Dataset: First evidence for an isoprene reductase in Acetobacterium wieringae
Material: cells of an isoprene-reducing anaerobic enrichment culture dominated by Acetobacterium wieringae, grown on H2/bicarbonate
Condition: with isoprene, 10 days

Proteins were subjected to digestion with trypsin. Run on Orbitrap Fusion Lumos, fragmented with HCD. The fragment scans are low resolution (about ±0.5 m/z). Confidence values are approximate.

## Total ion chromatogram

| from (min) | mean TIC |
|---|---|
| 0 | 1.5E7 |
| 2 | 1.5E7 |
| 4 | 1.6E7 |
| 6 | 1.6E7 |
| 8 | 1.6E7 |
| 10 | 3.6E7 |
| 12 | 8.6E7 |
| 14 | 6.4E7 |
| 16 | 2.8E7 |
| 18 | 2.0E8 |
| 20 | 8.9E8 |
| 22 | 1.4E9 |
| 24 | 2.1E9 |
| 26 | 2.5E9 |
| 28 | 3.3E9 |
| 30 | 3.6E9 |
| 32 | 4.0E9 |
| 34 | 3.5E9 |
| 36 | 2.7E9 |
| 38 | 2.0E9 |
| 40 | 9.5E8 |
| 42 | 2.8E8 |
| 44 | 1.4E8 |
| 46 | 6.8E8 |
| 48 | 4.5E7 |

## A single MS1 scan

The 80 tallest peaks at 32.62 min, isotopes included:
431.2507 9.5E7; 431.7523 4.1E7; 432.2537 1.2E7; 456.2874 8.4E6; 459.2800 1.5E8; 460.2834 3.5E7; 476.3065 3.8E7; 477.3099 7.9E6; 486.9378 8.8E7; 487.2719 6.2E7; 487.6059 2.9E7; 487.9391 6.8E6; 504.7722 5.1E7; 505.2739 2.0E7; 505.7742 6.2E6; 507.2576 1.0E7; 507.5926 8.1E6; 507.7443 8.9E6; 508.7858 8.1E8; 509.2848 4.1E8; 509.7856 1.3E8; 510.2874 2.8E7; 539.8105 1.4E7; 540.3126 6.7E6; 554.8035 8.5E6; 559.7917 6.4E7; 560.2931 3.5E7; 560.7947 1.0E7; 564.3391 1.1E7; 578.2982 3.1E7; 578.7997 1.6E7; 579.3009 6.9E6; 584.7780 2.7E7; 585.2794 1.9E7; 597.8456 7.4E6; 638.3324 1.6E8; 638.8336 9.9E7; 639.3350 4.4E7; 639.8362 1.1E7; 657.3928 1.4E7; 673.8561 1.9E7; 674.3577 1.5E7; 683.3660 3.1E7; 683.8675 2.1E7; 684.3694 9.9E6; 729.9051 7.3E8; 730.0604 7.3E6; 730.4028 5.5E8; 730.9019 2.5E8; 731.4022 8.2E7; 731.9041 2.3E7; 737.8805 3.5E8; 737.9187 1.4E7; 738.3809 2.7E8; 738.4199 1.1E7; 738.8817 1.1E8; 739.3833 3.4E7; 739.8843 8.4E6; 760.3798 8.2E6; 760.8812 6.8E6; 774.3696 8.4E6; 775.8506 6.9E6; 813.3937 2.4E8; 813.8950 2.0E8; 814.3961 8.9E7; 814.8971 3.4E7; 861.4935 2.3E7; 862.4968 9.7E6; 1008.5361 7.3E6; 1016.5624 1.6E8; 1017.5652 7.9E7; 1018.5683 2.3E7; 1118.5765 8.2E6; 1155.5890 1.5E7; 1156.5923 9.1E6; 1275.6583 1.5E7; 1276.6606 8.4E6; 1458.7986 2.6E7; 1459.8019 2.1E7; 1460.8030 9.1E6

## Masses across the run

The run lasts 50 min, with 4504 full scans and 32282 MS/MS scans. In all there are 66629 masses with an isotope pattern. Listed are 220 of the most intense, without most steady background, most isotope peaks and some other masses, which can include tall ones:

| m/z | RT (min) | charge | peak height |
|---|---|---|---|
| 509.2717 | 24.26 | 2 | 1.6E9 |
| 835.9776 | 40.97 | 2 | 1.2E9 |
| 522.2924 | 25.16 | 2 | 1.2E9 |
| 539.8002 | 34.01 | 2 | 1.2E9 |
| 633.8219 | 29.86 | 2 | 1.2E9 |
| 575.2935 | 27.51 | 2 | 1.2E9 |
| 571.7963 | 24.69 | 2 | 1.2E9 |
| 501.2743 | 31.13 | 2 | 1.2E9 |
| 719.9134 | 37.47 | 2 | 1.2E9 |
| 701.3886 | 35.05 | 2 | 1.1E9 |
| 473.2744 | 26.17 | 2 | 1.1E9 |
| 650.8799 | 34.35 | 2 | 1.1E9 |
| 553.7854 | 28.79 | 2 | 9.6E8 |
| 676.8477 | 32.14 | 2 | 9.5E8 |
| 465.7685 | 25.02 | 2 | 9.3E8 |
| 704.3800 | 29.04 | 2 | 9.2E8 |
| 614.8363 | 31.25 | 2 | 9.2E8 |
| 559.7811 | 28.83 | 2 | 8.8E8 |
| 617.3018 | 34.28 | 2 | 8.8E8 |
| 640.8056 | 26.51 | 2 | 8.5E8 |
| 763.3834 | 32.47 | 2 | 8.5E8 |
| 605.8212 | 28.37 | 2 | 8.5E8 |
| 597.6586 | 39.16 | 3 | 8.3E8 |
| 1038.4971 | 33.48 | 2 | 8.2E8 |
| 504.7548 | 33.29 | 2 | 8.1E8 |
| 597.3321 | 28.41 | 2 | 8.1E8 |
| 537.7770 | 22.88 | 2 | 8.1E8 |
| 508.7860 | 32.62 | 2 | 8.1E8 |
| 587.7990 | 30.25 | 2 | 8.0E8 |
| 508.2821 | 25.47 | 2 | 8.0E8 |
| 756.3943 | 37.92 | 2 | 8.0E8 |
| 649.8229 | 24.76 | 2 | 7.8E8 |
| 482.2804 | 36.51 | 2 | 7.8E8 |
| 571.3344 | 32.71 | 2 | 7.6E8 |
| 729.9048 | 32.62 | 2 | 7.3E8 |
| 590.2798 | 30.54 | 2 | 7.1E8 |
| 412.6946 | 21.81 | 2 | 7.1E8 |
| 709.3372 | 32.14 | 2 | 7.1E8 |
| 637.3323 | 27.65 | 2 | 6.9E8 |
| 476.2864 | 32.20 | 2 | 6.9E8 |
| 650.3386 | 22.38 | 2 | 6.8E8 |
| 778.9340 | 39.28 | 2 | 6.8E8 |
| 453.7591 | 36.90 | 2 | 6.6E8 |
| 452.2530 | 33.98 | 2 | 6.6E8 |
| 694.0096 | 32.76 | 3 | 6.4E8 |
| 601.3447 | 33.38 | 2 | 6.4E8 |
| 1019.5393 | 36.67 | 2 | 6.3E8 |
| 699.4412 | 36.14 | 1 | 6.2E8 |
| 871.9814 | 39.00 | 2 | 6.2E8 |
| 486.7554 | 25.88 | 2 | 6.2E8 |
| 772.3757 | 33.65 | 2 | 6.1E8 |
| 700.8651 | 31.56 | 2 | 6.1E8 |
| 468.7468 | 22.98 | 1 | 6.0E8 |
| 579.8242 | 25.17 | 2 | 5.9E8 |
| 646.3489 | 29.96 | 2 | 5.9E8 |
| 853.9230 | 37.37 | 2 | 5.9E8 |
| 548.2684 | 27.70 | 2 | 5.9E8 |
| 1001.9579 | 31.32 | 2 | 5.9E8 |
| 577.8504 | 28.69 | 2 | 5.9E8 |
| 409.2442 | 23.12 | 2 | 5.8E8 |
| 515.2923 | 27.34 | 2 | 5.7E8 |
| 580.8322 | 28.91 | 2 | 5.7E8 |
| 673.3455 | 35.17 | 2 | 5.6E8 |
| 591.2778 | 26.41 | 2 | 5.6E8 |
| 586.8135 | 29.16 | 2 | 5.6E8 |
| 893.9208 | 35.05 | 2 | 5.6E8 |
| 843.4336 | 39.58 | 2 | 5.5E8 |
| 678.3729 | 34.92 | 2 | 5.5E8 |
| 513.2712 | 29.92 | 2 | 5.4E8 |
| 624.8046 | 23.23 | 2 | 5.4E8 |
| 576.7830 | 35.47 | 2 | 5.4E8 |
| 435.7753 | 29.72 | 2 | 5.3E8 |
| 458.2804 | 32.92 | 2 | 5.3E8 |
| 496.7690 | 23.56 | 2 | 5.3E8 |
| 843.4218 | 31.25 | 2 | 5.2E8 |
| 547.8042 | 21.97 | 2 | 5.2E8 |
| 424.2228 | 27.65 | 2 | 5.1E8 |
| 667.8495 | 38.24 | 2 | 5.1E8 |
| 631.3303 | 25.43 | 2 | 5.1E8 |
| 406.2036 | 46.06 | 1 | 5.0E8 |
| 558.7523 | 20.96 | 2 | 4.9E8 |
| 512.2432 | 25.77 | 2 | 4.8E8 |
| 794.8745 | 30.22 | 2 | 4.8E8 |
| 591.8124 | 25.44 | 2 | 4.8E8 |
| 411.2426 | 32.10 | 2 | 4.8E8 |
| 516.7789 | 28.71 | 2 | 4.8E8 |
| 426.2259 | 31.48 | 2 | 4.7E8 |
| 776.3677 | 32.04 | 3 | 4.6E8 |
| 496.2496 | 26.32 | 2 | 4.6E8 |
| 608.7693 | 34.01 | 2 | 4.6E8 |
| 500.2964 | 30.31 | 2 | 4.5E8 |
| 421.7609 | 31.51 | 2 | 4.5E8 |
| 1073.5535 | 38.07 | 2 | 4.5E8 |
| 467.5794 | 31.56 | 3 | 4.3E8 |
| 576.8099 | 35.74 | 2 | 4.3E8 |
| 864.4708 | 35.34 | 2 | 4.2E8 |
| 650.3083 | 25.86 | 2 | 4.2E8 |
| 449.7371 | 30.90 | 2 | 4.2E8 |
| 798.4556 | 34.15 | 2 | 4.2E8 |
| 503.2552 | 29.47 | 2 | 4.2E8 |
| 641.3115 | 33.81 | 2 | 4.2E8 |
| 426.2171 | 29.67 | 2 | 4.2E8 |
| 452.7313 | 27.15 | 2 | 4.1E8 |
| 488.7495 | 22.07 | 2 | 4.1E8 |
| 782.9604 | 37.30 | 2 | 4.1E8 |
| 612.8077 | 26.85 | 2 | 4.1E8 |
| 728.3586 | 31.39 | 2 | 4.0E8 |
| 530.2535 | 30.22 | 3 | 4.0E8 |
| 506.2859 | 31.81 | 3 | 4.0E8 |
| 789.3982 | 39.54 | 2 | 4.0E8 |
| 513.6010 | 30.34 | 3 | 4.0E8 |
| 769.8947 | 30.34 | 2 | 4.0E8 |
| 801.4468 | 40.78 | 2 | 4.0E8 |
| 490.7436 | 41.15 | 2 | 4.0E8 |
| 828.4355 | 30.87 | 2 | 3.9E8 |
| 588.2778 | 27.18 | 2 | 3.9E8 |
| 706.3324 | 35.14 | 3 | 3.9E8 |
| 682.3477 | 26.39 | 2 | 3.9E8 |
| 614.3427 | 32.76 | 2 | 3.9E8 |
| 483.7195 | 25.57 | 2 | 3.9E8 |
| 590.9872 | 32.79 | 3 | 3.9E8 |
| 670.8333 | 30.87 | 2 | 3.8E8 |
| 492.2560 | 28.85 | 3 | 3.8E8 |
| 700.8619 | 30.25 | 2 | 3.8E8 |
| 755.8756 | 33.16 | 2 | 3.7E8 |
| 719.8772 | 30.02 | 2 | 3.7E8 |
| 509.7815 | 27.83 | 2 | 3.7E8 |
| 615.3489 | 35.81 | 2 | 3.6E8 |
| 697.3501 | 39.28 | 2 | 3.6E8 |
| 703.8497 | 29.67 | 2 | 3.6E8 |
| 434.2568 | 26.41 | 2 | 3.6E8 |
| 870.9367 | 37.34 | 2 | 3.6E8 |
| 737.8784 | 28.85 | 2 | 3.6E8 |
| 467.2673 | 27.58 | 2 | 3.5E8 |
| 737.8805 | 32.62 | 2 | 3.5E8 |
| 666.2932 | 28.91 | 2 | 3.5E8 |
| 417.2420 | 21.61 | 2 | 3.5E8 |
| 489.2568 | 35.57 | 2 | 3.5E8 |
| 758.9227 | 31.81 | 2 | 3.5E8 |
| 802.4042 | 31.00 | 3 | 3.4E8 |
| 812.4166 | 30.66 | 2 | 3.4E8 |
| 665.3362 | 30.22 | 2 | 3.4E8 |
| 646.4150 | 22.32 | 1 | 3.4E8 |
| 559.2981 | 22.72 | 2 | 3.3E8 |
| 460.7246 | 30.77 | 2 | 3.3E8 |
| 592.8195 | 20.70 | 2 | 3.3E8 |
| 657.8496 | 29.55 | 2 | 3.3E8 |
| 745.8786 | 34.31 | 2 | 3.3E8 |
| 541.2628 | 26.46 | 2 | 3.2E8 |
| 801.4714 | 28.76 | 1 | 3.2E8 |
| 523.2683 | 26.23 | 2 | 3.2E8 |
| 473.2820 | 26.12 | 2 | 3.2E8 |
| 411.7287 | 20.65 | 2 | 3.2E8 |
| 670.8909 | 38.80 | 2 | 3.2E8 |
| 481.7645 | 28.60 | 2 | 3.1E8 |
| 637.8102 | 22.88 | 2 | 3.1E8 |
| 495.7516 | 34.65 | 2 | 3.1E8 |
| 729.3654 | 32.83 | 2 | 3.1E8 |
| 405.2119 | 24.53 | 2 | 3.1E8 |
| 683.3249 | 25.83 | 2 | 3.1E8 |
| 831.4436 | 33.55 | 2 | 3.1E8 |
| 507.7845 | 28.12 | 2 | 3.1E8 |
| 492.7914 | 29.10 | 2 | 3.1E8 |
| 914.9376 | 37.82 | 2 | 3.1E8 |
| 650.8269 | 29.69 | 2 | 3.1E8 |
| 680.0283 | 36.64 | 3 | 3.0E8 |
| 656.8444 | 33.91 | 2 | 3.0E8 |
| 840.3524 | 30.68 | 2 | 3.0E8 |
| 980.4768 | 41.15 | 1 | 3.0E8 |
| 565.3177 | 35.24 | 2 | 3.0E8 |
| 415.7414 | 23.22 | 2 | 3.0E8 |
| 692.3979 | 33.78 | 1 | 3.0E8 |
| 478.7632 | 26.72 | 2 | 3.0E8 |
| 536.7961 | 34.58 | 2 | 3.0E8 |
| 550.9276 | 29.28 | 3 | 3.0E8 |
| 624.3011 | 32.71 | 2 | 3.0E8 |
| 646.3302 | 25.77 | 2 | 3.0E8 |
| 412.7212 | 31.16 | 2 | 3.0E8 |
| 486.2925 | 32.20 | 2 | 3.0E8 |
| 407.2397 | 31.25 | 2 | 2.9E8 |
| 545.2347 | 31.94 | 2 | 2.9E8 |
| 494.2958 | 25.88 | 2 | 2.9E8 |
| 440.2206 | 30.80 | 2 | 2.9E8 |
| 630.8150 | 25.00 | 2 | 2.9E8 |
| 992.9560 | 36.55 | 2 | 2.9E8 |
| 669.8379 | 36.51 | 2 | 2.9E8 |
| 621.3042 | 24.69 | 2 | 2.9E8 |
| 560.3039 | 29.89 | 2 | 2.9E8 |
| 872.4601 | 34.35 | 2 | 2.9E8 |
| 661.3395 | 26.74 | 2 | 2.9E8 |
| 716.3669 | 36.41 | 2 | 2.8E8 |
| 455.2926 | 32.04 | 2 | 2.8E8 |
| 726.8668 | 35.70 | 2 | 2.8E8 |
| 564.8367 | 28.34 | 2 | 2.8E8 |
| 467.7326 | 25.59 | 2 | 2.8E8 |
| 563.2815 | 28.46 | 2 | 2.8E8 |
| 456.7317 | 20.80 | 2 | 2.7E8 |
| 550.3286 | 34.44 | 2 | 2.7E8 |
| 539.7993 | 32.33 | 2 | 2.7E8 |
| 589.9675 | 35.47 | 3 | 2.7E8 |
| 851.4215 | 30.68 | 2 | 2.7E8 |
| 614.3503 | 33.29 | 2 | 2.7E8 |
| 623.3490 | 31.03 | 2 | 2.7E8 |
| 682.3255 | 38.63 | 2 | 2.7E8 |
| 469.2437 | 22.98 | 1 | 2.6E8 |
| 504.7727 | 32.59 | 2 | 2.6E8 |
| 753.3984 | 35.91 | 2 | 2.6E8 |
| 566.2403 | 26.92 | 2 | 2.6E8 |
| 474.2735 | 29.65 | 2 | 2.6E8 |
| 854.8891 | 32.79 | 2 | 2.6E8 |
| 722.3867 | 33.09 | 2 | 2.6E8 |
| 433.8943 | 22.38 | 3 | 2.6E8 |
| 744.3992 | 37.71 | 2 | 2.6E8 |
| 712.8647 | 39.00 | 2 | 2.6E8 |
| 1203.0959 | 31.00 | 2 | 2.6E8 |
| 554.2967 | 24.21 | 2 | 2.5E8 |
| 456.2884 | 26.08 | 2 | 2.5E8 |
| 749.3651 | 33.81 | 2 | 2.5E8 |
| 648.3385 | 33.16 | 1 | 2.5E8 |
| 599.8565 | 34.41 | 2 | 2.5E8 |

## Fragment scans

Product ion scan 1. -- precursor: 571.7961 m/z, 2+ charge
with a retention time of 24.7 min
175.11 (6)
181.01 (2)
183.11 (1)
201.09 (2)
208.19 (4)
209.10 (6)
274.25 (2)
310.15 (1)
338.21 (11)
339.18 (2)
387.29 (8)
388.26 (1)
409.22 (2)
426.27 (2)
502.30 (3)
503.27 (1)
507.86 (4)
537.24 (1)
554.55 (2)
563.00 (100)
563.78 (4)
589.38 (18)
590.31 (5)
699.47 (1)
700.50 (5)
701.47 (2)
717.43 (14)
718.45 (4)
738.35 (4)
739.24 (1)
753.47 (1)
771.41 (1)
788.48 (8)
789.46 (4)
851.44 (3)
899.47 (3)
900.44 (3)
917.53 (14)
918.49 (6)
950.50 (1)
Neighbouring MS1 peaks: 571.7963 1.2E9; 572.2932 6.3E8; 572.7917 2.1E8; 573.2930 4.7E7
Proposed peptides: {"QPEAQSDIVR": "99%"}
Explained peaks:
- 175.11: y1 +R
- 274.25: y2 +V
- 387.29: y3 +I
- 502.30: y4 +D
- 589.38: y5 +S
- 717.43: y6 +Q
- 788.48: y7 +A
- 917.53: y8 +E
- 507.86: y9(2+) +P
- 426.27: b4
- 700.50: y6-NH3
- 899.47: y8-H2O
- 208.19: b2-H2O
- 209.10: b2-NH3
- 338.21: b3-NH3
- 409.22: b4-NH3
- 738.35: b7-H2O
- 851.44: b8-H2O
- 950.50: b9-H2O
- 563.00: parent-H2O(2+)
- 388.26: y3+i
- 590.31: y5+i
- 701.47: y6-NH3+i
- 718.45: y6+i
- 789.46: y7+i
- 918.49: y8+i

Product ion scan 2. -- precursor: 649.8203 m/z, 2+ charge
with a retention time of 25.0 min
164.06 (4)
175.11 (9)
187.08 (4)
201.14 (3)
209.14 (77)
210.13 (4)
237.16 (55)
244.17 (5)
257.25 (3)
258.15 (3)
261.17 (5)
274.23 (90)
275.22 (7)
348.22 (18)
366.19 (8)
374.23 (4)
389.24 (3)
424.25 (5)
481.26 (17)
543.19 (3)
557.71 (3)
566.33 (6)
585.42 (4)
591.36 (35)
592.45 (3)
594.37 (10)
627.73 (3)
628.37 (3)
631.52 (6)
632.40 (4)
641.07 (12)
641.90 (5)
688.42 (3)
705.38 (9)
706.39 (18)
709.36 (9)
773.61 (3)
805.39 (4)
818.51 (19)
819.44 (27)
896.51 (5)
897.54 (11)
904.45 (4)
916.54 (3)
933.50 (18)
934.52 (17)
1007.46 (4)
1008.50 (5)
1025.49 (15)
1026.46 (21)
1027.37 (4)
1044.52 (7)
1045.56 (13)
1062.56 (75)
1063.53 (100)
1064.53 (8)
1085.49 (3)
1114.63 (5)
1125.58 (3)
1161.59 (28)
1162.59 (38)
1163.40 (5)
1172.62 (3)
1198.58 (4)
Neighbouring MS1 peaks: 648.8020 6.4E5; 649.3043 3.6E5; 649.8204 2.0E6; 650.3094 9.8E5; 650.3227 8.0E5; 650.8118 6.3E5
Proposed peptides: {"HVEDLNTTDVR": "99%"}
Explained peaks:
- 175.11: y1 +R
- 274.23: y2 +V
- 389.24: y3 +D
- 591.36: y5 +TT
- 705.38: y6 +N
- 818.51: y7 +L
- 933.50: y8 +D
- 1062.56: y9 +E
- 1161.59: y10 +V
- 237.16: b2 +HV
- 366.19: b3 +E
- 481.26: b4 +D
- 594.37: b5 +L
- 1025.49: b9
- 257.25: y2-NH3
- 688.42: y6-NH3
- 916.54: y8-NH3
- 1044.52: y9-H2O
- 1045.56: y9-NH3
- 348.22: b3-H2O
- 1007.46: b9-H2O
- 1008.50: b9-NH3
- 209.14: a2
- 566.33: a5
- 641.07: parent-H2O(2+)
- 592.45: y5+i

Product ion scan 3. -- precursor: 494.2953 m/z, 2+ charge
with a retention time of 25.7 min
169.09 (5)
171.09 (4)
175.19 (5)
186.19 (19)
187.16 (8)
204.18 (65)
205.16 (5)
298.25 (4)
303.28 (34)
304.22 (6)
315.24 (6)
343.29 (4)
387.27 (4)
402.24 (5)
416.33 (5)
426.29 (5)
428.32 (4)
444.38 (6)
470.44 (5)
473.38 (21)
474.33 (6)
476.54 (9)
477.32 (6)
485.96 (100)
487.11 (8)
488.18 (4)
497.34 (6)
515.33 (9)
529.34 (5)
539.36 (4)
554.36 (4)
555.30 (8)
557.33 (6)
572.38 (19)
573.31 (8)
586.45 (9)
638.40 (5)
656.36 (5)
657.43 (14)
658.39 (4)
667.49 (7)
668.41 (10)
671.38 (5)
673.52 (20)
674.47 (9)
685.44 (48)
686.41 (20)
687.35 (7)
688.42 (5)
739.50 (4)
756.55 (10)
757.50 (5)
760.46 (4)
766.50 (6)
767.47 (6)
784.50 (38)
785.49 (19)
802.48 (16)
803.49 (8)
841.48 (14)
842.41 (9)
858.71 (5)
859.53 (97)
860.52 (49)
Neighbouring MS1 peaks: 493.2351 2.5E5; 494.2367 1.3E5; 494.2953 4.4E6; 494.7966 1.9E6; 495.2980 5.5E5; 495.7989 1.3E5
Proposed peptides: {"KGESIGIVGK": "99%"}
Explained peaks:
- 204.18: y2 +GK
- 303.28: y3 +V
- 416.33: y4 +I
- 473.38: y5 +G
- 586.45: y6 +I
- 673.52: y7 +S
- 802.48: y8 +E
- 859.53: y9 +G
- 186.19: b2 +KG
- 315.24: b3 +E
- 402.24: b4 +S
- 515.33: b5 +I
- 572.38: b6 +G
- 685.44: b7 +I
- 784.50: b8 +V
- 841.48: b9 +G
- 169.09: b2-NH3
- 298.25: b3-NH3
- 497.34: b5-H2O
- 554.36: b6-H2O
- 555.30: b6-NH3
- 667.49: b7-H2O
- 668.41: b7-NH3
- 766.50: b8-H2O
- 767.47: b8-NH3
- 657.43: a7
- 756.55: a8
- 474.33: y5+i
- 573.31: b6+i
- 674.47: y7+i
- 686.41: b7+i
- 803.49: y8+i
- 842.41: b9+i
- 860.52: y9+i

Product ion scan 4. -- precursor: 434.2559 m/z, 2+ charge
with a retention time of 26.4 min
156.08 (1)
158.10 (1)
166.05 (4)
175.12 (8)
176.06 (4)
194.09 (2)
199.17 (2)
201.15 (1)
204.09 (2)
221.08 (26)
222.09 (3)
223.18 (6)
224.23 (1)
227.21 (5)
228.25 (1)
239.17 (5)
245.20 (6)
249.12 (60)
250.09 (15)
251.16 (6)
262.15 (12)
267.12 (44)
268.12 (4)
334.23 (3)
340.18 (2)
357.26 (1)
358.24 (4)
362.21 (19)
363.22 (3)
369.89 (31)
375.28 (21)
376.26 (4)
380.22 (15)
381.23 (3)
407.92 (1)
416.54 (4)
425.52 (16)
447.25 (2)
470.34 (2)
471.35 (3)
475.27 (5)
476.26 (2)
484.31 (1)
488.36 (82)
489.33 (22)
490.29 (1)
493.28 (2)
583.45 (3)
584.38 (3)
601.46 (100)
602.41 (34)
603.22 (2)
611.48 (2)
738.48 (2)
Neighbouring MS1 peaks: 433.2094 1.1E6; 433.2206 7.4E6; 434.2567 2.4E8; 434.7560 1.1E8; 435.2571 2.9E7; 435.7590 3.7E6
Proposed peptides: {"EHILLSR": "99%"}
Explained peaks:
- 175.12: y1 +R
- 262.15: y2 +S
- 375.28: y3 +L
- 488.36: y4 +L
- 601.46: y5 +I
- 738.48: y6 +H
- 369.89: y6(2+)
- 267.12: b2 +EH
- 380.22: b3 +I
- 493.28: b4 +L
- 245.20: y2-NH3
- 358.24: y3-NH3
- 471.35: y4-NH3
- 583.45: y5-H2O
- 584.38: y5-NH3
- 249.12: b2-H2O
- 362.21: b3-H2O
- 475.27: b4-H2O
- 239.17: a2
- 425.52: parent-H2O(2+)
- 376.26: y3+i
- 381.23: b3+i
- 476.26: b4-H2O+i
- 489.33: y4+i
- 602.41: y5+i

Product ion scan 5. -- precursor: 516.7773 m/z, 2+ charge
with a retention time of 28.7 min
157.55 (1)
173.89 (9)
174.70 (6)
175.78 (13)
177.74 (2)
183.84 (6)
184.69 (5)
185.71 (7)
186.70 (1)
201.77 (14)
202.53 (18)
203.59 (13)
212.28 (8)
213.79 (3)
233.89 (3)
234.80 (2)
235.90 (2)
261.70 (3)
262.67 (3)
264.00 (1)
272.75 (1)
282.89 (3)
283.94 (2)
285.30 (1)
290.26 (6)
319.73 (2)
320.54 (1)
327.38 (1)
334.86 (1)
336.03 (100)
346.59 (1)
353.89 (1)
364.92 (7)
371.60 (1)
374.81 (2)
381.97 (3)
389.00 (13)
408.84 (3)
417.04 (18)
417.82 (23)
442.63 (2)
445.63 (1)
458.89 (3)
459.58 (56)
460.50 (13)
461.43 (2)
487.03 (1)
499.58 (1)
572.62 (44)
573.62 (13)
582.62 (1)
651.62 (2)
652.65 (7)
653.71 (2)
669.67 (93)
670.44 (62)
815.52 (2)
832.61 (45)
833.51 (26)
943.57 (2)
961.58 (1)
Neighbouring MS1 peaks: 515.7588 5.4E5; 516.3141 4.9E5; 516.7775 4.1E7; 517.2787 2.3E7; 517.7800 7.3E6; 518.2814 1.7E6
Proposed peptides: {"AEYPIAVNR": "90%"}
Explained peaks:
- 459.58: y4
- 572.62: y5 +I
- 669.67: y6 +P
- 832.61: y7 +Y
- 417.04: y7(2+)
- 652.65: y6-NH3
- 815.52: y7-NH3
- 460.50: y4+i
- 573.62: y5+i
- 653.71: y6-NH3+i
- 833.51: y7+i

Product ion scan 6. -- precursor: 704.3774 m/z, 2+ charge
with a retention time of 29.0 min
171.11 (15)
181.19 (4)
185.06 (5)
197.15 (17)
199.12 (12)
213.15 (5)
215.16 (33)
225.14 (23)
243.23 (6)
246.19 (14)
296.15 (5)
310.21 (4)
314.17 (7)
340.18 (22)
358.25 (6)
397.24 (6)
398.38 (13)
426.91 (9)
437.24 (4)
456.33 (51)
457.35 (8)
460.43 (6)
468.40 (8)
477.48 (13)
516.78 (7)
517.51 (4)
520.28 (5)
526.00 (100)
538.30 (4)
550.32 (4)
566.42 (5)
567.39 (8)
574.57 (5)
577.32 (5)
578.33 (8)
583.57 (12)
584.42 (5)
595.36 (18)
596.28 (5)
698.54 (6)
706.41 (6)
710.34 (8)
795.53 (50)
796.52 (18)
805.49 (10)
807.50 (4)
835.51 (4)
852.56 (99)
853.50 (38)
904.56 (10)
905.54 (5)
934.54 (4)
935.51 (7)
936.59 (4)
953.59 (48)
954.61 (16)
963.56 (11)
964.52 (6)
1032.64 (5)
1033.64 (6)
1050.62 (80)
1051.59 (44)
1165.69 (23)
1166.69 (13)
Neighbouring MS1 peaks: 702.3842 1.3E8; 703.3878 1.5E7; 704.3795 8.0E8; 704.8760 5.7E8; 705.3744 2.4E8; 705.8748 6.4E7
Proposed peptides: {"ELDPTGPNQPIVK": "99%"}
Explained peaks:
- 246.19: y2 +VK
- 456.33: y4 +PI
- 584.42: y5 +Q
- 698.54: y6 +N
- 795.53: y7 +P
- 398.38: y7(2+)
- 852.56: y8 +G
- 426.91: y8(2+)
- 953.59: y9 +T
- 477.48: y9(2+)
- 1050.62: y10 +P
- 526.00: y10(2+)
- 1165.69: y11 +D
- 583.57: y11(2+)
- 243.23: b2 +EL
- 358.25: b3 +D
- 710.34: b7
- 566.42: y5-H2O
- 567.39: y5-NH3
- 835.51: y8-NH3
- 1033.64: y10-NH3
- 225.14: b2-H2O
- 340.18: b3-H2O
- 437.24: b4-H2O
- 538.30: b5-H2O
- 595.36: b6-H2O
- 807.50: b8-NH3
- 934.54: b9-H2O
- 215.16: a2
- 457.35: y4+i
- 596.28: b6-H2O+i
- 796.52: y7+i
- 853.50: y8+i
- 954.61: y9+i
- 1051.59: y10+i
- 1166.69: y11+i

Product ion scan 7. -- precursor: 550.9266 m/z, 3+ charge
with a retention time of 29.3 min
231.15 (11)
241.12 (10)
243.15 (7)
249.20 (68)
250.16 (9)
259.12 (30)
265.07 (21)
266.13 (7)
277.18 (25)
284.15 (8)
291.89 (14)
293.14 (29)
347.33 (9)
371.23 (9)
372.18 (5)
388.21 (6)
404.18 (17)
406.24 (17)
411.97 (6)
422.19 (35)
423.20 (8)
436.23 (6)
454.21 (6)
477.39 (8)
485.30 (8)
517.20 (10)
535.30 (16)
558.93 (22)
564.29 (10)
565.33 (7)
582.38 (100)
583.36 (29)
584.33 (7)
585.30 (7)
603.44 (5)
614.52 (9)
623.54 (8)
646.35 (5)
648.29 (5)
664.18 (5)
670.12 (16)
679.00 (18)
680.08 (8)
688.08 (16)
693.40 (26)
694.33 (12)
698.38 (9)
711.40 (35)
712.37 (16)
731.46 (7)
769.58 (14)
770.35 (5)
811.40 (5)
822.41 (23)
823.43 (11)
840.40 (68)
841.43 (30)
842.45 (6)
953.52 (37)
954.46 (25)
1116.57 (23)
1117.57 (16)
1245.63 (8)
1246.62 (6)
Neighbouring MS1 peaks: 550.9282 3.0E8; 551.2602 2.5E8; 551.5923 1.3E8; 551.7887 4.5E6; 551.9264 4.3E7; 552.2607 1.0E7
Proposed peptides: {"LYEEYLEEPNSHK": "99%"}
Explained peaks:
- 284.15: y2 +HK
- 371.23: y3 +S
- 485.30: y4 +N
- 243.15: y4(2+)
- 582.38: y5 +P
- 291.89: y5(2+)
- 711.40: y6 +E
- 840.40: y7 +E
- 953.52: y8 +L
- 477.39: y8(2+)
- 1116.57: y9 +Y
- 558.93: y9(2+)
- 1245.63: y10 +E
- 623.54: y10(2+)
- 688.08: y11(2+) +E
- 769.58: y12(2+) +Y
- 277.18: b2 +LY
- 406.24: b3 +E
- 535.30: b4 +E
- 698.38: b5 +Y
- 811.40: b6 +L
- 564.29: y5-H2O
- 693.40: y6-H2O
- 347.33: y6-H2O(2+)
- 822.41: y7-H2O
- 411.97: y7-H2O(2+)
- 614.52: y10-H2O(2+)
- 679.00: y11-H2O(2+)
- 388.21: b3-H2O
- 517.20: b4-H2O
- 249.20: a2
- 583.36: y5+i
- 694.33: y6-H2O+i
- 712.37: y6+i
- 823.43: y7-H2O+i
- 841.43: y7+i
- 954.46: y8+i
- 1117.57: y9+i
- 1246.62: y10+i

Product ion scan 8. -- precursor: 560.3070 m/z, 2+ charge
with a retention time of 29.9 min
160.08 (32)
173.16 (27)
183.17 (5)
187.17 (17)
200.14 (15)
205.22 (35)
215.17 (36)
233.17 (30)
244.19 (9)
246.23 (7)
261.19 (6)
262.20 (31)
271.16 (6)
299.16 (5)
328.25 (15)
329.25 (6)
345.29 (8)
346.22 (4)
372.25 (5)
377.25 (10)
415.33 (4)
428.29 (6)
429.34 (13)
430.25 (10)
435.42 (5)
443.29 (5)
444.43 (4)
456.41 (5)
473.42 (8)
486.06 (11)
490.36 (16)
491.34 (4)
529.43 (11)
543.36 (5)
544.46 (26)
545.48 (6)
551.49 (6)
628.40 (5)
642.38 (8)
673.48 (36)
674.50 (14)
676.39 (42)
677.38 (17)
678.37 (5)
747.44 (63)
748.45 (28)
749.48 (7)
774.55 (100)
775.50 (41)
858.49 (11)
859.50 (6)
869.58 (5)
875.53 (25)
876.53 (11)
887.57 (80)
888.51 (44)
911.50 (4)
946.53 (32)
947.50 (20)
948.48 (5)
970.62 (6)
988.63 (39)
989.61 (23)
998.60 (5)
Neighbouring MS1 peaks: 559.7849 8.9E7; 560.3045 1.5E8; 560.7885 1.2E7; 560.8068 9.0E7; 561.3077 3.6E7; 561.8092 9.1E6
Proposed peptides: {"MTLTEAQVVK": "99%"}
Explained peaks:
- 246.23: y2 +VK
- 345.29: y3 +V
- 473.42: y4 +Q
- 544.46: y5 +A
- 673.48: y6 +E
- 774.55: y7 +T
- 887.57: y8 +L
- 988.63: y9 +T
- 233.17: b2 +MT
- 346.22: b3 +L
- 456.41: y4-NH3
- 869.58: y8-H2O
- 970.62: y9-H2O
- 486.06: y9-H2O(2+)
- 215.17: b2-H2O
- 328.25: b3-H2O
- 429.34: b4-H2O
- 205.22: a2
- 551.49: parent-H2O(2+)
- 545.48: y5+i
- 674.50: y6+i
- 888.51: y8+i
- 989.61: y9+i

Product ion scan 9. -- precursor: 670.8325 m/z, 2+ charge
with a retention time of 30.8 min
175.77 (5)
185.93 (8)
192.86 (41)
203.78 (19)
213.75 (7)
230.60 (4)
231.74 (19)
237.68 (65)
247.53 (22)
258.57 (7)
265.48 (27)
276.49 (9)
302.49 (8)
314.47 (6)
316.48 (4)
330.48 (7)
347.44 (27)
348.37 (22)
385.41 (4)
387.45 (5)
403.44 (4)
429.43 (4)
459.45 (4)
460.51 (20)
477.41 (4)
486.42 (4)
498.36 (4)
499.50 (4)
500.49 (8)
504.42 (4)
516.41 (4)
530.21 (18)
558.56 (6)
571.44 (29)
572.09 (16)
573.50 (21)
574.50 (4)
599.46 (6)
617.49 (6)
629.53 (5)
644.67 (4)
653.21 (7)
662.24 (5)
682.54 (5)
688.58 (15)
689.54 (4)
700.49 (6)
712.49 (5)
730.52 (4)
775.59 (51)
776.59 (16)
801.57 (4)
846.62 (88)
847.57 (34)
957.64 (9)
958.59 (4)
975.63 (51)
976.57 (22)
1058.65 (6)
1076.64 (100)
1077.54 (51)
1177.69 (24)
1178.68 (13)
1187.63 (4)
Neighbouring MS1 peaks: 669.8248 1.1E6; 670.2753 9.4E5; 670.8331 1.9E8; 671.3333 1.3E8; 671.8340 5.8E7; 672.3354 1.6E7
Proposed peptides: {"YTTEASDLLAEK": "99%"}
Explained peaks:
- 276.49: y2 +EK
- 347.44: y3 +A
- 460.51: y4 +L
- 573.50: y5 +L
- 688.58: y6 +D
- 775.59: y7 +S
- 846.62: y8 +A
- 975.63: y9 +E
- 1076.64: y10 +T
- 1177.69: y11 +T
- 265.48: b2 +YT
- 957.64: y9-H2O
- 1058.65: y10-H2O
- 530.21: y10-H2O(2+)
- 477.41: b4-H2O
- 574.50: y5+i
- 689.54: y6+i
- 776.59: y7+i
- 847.57: y8+i
- 1077.54: y10+i
- 1178.68: y11+i

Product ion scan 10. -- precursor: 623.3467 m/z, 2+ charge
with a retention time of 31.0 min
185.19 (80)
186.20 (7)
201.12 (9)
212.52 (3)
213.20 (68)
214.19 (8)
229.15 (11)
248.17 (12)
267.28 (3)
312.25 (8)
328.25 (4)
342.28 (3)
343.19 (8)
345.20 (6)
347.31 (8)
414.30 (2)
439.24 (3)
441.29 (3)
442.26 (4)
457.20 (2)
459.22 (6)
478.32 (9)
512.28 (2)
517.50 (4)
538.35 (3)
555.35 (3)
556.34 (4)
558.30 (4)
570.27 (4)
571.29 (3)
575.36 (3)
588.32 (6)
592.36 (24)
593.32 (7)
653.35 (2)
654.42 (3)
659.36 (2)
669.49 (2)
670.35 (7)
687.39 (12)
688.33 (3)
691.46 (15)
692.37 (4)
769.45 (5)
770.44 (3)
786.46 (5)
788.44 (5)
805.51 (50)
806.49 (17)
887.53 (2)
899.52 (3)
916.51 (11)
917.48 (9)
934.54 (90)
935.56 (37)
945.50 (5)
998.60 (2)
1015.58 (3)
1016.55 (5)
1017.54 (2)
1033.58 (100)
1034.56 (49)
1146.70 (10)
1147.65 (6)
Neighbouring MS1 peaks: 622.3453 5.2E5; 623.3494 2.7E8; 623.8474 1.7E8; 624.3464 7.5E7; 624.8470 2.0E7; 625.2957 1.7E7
Proposed peptides: {"VLVENVNMVTK": "99%"}
Explained peaks:
- 248.17: y2 +TK
- 347.31: y3 +V
- 478.32: y4 +M
- 592.36: y5 +N
- 691.46: y6 +V
- 805.51: y7 +N
- 934.54: y8 +E
- 1033.58: y9 +V
- 517.50: y9(2+)
- 1146.70: y10 +L
- 213.20: b2 +VL
- 312.25: b3 +V
- 441.29: b4 +E
- 555.35: b5 +N
- 654.42: b6 +V
- 899.52: b8 +NM
- 998.60: b9 +V
- 575.36: y5-NH3
- 788.44: y7-NH3
- 916.51: y8-H2O
- 1015.58: y9-H2O
- 1016.55: y9-NH3
- 538.35: b5-NH3
- 185.19: a2
- 593.32: y5+i
- 692.37: y6+i
- 806.49: y7+i
- 935.56: y8+i
- 1017.54: y9-NH3+i
- 1034.56: y9+i
- 1147.65: y10+i

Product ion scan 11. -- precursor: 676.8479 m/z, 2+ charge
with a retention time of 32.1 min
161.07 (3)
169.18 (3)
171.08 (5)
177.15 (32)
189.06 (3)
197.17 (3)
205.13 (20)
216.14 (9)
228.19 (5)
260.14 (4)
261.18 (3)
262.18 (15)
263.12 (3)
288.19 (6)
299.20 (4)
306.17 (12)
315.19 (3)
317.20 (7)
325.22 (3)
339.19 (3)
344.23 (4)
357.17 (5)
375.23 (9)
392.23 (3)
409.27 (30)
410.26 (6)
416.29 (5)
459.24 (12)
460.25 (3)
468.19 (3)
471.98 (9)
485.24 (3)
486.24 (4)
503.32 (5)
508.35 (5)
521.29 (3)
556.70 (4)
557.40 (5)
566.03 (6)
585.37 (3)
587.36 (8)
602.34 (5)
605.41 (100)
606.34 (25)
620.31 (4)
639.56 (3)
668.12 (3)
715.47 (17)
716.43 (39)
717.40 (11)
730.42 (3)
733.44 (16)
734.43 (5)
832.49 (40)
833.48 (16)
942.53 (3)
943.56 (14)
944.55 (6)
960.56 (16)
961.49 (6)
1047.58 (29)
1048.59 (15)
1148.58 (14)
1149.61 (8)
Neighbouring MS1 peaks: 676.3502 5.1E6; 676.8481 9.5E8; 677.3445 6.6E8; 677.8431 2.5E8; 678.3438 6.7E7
Proposed peptides: {"GFTSQVQPVFDK": "99%"}
Explained peaks:
- 262.18: y2 +DK
- 409.27: y3 +F
- 508.35: y4 +V
- 605.41: y5 +P
- 733.44: y6 +Q
- 832.49: y7 +V
- 960.56: y8 +Q
- 1047.58: y9 +S
- 1148.58: y10 +T
- 205.13: b2 +GF
- 306.17: b3 +T
- 521.29: b5 +SQ
- 620.31: b6 +V
- 944.55: b9 +QPV
- 392.23: y3-NH3
- 587.36: y5-H2O
- 715.47: y6-H2O
- 716.43: y6-NH3
- 942.53: y8-H2O
- 943.56: y8-NH3
- 471.98: y8-H2O(2+)
- 288.19: b3-H2O
- 375.23: b4-H2O
- 503.32: b5-H2O
- 602.34: b6-H2O
- 730.42: b7-H2O
- 177.15: a2
- 410.26: y3+i
- 606.34: y5+i
- 717.40: y6-NH3+i
- 734.43: y6+i
- 833.48: y7+i
- 961.49: y8+i
- 1048.59: y9+i
- 1149.61: y10+i

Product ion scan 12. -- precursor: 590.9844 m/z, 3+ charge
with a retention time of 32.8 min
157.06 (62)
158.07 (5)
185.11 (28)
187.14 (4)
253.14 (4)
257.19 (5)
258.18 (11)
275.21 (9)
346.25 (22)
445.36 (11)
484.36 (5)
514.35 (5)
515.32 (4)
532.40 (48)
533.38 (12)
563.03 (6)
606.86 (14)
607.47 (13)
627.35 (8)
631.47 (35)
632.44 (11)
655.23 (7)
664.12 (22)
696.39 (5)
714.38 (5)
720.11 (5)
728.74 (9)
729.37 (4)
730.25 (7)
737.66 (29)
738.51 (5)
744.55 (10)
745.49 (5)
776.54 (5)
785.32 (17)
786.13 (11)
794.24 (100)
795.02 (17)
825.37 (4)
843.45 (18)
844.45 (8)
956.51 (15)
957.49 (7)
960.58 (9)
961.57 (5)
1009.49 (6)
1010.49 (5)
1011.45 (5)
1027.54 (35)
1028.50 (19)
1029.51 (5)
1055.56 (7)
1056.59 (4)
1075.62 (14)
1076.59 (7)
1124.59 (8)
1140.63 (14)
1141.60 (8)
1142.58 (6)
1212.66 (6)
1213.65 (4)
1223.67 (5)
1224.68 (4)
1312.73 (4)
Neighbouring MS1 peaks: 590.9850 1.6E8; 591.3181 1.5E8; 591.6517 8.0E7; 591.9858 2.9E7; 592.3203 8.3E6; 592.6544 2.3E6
Proposed peptides: {"AILFNHDSEIVSVAQK": "99%"}
Explained peaks:
- 275.21: y2 +QK
- 346.25: y3 +A
- 532.40: y5 +SV
- 631.47: y6 +V
- 744.55: y7 +I
- 960.58: y9 +SE
- 1075.62: y10 +D
- 1212.66: y11 +H
- 606.86: y11(2+)
- 737.66: y13(2+) +FN
- 794.24: y14(2+) +L
- 185.11: b2 +AI
- 696.39: b6
- 1027.54: b9 +DSE
- 1140.63: b10 +I
- 257.19: y2-H2O
- 258.18: y2-NH3
- 1009.49: b9-H2O
- 157.06: a2
- 445.36: y4 or b4
- 664.12: y12(2+) or b12(2+)
- 533.38: y5+i
- 632.44: y6+i
- 745.49: y7+i
- 961.57: y9+i
- 1028.50: b9+i
- 1076.59: y10+i
- 1141.60: b10+i
- 1213.65: y11+i

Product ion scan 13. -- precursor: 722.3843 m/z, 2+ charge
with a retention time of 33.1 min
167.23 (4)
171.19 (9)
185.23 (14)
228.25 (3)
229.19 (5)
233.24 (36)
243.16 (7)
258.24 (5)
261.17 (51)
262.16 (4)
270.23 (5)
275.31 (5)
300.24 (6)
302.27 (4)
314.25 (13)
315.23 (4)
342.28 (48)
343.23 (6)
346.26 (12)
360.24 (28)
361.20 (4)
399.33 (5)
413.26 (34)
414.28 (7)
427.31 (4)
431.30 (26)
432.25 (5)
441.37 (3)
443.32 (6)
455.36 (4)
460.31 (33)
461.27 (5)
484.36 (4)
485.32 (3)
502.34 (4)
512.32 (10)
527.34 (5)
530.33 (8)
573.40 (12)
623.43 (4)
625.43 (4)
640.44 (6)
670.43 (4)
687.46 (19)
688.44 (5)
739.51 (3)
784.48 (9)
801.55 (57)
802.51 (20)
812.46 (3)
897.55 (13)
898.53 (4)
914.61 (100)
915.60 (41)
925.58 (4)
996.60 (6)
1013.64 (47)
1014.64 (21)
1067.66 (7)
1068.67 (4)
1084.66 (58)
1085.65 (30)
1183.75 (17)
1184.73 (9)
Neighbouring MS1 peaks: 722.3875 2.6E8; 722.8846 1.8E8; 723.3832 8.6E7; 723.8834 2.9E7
Proposed peptides: {"EMVAVLNNINAQK": "99%"}
Explained peaks:
- 275.31: y2 +QK
- 346.26: y3 +A
- 460.31: y4 +N
- 573.40: y5 +I
- 687.46: y6 +N
- 801.55: y7 +N
- 914.61: y8 +L
- 1013.64: y9 +V
- 1084.66: y10 +A
- 1183.75: y11 +V
- 261.17: b2 +EM
- 360.24: b3 +V
- 431.30: b4 +A
- 530.33: b5 +V
- 258.24: y2-NH3
- 443.32: y4-NH3
- 670.43: y6-NH3
- 784.48: y7-NH3
- 897.55: y8-NH3
- 996.60: y9-NH3
- 1067.66: y10-NH3
- 243.16: b2-H2O
- 342.28: b3-H2O
- 413.26: b4-H2O
- 512.32: b5-H2O
- 625.43: b6-H2O
- 739.51: b7-H2O
- 233.24: a2
- 502.34: a5
- 361.20: b3+i
- 432.25: b4+i
- 461.27: y4+i
- 688.44: y6+i
- 802.51: y7+i
- 898.53: y8-NH3+i
- 915.60: y8+i
- 1014.64: y9+i
- 1068.67: y10-NH3+i
- 1085.65: y10+i
- 1184.73: y11+i

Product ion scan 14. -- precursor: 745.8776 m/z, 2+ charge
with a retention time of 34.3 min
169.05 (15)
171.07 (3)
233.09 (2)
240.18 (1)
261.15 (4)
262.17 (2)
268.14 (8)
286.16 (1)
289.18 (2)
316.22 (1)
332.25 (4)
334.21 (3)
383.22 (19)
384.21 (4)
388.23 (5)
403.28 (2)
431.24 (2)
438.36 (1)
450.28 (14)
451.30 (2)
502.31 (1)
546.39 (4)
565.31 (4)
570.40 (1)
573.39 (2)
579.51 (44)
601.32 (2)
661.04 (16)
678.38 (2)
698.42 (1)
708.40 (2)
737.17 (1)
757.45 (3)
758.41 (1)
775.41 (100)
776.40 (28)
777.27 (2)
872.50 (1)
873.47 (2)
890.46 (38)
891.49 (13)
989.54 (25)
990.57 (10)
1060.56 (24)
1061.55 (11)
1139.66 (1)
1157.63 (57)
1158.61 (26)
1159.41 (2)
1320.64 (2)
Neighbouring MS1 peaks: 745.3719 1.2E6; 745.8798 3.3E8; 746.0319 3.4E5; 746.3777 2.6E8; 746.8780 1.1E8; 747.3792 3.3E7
Proposed peptides: {"GIYPAVDPLDSTSR": "99%"}
Explained peaks:
- 450.28: y4
- 565.31: y5 +D
- 678.38: y6 +L
- 775.41: y7 +P
- 388.23: y7(2+)
- 890.46: y8 +D
- 989.54: y9 +V
- 1060.56: y10 +A
- 1157.63: y11 +P
- 579.51: y11(2+)
- 1320.64: y12 +Y
- 661.04: y12(2+)
- 171.07: b2 +GI
- 334.21: b3 +Y
- 431.24: b4 +P
- 502.31: b5 +A
- 757.45: y7-H2O
- 316.22: b3-H2O
- 698.42: b7-H2O
- 403.28: a4
- 573.39: a6
- 451.30: y4+i
- 776.40: y7+i
- 891.49: y8+i
- 990.57: y9+i
- 1061.55: y10+i
- 1158.61: y11+i

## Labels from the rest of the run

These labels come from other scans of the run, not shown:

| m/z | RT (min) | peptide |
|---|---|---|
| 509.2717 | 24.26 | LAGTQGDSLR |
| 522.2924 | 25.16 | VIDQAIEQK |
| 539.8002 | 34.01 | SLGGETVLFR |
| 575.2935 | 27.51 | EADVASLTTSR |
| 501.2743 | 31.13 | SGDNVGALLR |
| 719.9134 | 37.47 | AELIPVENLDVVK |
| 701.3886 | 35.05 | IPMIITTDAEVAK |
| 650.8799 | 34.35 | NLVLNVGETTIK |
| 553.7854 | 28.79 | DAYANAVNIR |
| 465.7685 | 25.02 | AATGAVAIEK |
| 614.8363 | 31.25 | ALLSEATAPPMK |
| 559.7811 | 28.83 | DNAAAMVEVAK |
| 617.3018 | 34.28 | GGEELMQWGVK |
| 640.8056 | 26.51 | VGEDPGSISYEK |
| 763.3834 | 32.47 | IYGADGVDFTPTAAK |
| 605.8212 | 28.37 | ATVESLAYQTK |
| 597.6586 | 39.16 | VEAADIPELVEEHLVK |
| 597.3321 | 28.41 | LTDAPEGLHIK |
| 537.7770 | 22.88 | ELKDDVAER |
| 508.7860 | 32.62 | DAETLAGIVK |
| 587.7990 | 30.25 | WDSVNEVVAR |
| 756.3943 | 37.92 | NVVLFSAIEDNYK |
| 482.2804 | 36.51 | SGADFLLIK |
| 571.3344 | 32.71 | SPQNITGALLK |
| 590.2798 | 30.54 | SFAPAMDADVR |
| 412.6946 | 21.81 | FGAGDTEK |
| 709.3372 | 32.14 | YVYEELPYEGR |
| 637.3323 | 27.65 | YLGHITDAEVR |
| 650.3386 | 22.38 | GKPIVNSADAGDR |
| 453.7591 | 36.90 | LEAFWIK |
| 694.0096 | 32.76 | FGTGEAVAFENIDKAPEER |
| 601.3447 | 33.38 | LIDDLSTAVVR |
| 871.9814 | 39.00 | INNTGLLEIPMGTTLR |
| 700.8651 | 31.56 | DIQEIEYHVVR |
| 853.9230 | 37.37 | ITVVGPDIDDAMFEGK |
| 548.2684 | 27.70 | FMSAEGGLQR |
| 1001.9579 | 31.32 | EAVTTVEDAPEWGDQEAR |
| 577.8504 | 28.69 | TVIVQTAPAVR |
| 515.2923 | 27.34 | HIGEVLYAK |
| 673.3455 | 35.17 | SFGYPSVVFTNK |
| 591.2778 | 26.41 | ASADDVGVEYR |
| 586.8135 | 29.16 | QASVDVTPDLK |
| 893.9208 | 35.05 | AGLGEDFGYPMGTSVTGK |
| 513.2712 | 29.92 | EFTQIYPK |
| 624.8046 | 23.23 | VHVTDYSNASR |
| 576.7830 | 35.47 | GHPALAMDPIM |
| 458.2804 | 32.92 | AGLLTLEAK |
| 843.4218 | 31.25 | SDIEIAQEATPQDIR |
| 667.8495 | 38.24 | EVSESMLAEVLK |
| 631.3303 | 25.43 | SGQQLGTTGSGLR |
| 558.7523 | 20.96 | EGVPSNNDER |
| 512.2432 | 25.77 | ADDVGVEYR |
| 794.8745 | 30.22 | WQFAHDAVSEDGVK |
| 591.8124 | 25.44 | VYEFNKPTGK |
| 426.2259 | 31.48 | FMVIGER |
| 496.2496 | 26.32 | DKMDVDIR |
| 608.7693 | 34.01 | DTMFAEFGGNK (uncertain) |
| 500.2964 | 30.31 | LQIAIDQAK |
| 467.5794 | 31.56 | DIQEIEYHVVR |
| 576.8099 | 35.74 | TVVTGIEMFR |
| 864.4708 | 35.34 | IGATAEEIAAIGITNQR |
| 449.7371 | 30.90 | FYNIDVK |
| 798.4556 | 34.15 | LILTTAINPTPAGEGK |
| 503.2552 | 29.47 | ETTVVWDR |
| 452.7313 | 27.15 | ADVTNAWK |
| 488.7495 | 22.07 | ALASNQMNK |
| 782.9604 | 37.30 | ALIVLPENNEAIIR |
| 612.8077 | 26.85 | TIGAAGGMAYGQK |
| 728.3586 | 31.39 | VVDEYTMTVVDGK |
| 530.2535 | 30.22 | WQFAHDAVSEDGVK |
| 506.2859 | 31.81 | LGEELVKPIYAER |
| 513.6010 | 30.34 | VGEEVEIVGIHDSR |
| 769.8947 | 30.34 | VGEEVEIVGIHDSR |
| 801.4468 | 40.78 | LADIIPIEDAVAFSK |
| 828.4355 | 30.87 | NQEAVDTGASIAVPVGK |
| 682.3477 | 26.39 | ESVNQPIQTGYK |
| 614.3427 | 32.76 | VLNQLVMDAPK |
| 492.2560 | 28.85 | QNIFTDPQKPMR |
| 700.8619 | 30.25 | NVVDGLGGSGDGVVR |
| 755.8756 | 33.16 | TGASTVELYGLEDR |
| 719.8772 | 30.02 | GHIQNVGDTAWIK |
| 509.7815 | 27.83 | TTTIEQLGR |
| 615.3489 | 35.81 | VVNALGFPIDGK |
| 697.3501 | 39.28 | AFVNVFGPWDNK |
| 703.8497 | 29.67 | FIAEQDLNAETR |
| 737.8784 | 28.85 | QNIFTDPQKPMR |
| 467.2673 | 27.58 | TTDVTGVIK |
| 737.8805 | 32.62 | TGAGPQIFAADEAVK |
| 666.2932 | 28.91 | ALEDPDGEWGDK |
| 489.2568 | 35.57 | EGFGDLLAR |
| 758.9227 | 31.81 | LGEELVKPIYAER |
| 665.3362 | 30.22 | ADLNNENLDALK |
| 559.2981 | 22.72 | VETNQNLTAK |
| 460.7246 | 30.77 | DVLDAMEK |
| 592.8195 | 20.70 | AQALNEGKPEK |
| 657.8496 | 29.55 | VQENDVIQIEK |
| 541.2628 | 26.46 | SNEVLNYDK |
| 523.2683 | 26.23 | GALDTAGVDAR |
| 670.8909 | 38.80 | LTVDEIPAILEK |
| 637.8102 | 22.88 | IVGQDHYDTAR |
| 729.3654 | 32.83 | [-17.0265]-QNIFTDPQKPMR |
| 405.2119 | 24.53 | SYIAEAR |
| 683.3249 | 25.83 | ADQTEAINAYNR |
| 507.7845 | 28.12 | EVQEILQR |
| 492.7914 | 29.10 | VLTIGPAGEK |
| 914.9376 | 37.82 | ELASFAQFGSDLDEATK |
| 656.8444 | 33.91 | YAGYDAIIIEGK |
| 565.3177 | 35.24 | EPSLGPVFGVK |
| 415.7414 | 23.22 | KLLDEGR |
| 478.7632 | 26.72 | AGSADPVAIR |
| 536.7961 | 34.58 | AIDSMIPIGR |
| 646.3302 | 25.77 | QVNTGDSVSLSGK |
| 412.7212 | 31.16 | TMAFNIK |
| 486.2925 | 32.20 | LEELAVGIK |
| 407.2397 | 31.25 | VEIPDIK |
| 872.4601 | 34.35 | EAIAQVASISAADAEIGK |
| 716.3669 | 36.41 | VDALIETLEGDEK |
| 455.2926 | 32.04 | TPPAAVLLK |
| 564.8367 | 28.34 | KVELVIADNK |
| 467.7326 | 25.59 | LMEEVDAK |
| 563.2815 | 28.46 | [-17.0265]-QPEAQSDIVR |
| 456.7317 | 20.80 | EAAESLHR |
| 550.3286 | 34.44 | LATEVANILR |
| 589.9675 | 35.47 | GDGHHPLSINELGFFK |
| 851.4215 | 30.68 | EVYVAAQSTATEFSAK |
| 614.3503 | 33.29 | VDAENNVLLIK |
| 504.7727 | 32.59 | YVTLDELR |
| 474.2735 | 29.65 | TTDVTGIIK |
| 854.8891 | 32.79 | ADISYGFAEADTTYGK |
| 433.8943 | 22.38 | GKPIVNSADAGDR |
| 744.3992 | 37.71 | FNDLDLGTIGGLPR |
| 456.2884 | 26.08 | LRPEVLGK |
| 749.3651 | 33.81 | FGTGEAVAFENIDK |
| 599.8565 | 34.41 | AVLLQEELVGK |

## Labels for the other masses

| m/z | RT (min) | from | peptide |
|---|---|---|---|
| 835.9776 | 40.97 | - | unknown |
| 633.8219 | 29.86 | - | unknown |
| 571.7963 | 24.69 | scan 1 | QPEAQSDIVR |
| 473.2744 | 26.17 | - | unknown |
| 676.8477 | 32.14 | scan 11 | GFTSQVQPVFDK |
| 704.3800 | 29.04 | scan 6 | ELDPTGPNQPIVK |
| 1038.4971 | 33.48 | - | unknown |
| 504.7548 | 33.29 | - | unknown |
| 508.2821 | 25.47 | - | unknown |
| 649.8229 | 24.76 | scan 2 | HVEDLNTTDVR |
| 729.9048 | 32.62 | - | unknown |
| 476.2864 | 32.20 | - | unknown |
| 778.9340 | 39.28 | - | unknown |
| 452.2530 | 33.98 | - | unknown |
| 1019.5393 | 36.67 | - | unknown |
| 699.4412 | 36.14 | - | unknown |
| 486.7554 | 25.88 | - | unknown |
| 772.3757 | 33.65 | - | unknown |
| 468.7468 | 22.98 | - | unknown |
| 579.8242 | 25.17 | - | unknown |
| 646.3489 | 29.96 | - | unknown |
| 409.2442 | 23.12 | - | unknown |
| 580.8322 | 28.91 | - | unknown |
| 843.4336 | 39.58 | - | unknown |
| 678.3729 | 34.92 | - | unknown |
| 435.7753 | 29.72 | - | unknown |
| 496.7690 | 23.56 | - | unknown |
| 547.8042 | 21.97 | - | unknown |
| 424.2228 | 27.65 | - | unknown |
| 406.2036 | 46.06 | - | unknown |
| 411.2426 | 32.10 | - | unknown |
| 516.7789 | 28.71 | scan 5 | AEYPIAVNR |
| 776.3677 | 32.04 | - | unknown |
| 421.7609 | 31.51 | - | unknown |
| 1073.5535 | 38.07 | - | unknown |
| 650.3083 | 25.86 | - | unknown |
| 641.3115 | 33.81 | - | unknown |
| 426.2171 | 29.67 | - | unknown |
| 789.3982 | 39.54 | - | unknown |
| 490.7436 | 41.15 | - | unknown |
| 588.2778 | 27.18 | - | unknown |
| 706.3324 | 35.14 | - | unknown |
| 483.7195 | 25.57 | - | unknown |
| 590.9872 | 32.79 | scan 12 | AILFNHDSEIVSVAQK |
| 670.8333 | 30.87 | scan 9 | YTTEASDLLAEK |
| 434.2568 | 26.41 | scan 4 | EHILLSR |
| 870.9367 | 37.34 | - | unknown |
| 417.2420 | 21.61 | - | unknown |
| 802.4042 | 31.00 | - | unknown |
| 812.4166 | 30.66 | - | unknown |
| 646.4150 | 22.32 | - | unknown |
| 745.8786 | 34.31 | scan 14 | GIYPAVDPLDSTSR |
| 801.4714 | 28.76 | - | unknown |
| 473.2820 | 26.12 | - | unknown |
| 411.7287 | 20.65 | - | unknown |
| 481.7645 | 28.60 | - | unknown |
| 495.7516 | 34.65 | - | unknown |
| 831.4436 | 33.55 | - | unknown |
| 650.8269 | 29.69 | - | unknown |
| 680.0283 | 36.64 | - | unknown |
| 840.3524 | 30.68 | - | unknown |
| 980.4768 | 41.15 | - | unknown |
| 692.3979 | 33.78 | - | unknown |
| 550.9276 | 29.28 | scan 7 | LYEEYLEEPNSHK |
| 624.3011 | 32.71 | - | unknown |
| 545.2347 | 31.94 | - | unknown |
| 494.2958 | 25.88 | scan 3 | KGESIGIVGK |
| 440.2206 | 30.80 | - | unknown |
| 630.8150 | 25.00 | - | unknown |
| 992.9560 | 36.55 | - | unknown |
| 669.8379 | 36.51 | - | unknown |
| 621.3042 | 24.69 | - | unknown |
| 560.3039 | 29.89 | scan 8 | MTLTEAQVVK |
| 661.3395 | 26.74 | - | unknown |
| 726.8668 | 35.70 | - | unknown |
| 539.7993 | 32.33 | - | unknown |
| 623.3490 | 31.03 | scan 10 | VLVENVNMVTK |
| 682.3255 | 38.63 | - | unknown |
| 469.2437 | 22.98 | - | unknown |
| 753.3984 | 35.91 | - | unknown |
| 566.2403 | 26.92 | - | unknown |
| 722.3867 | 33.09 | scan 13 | EMVAVLNNINAQK |
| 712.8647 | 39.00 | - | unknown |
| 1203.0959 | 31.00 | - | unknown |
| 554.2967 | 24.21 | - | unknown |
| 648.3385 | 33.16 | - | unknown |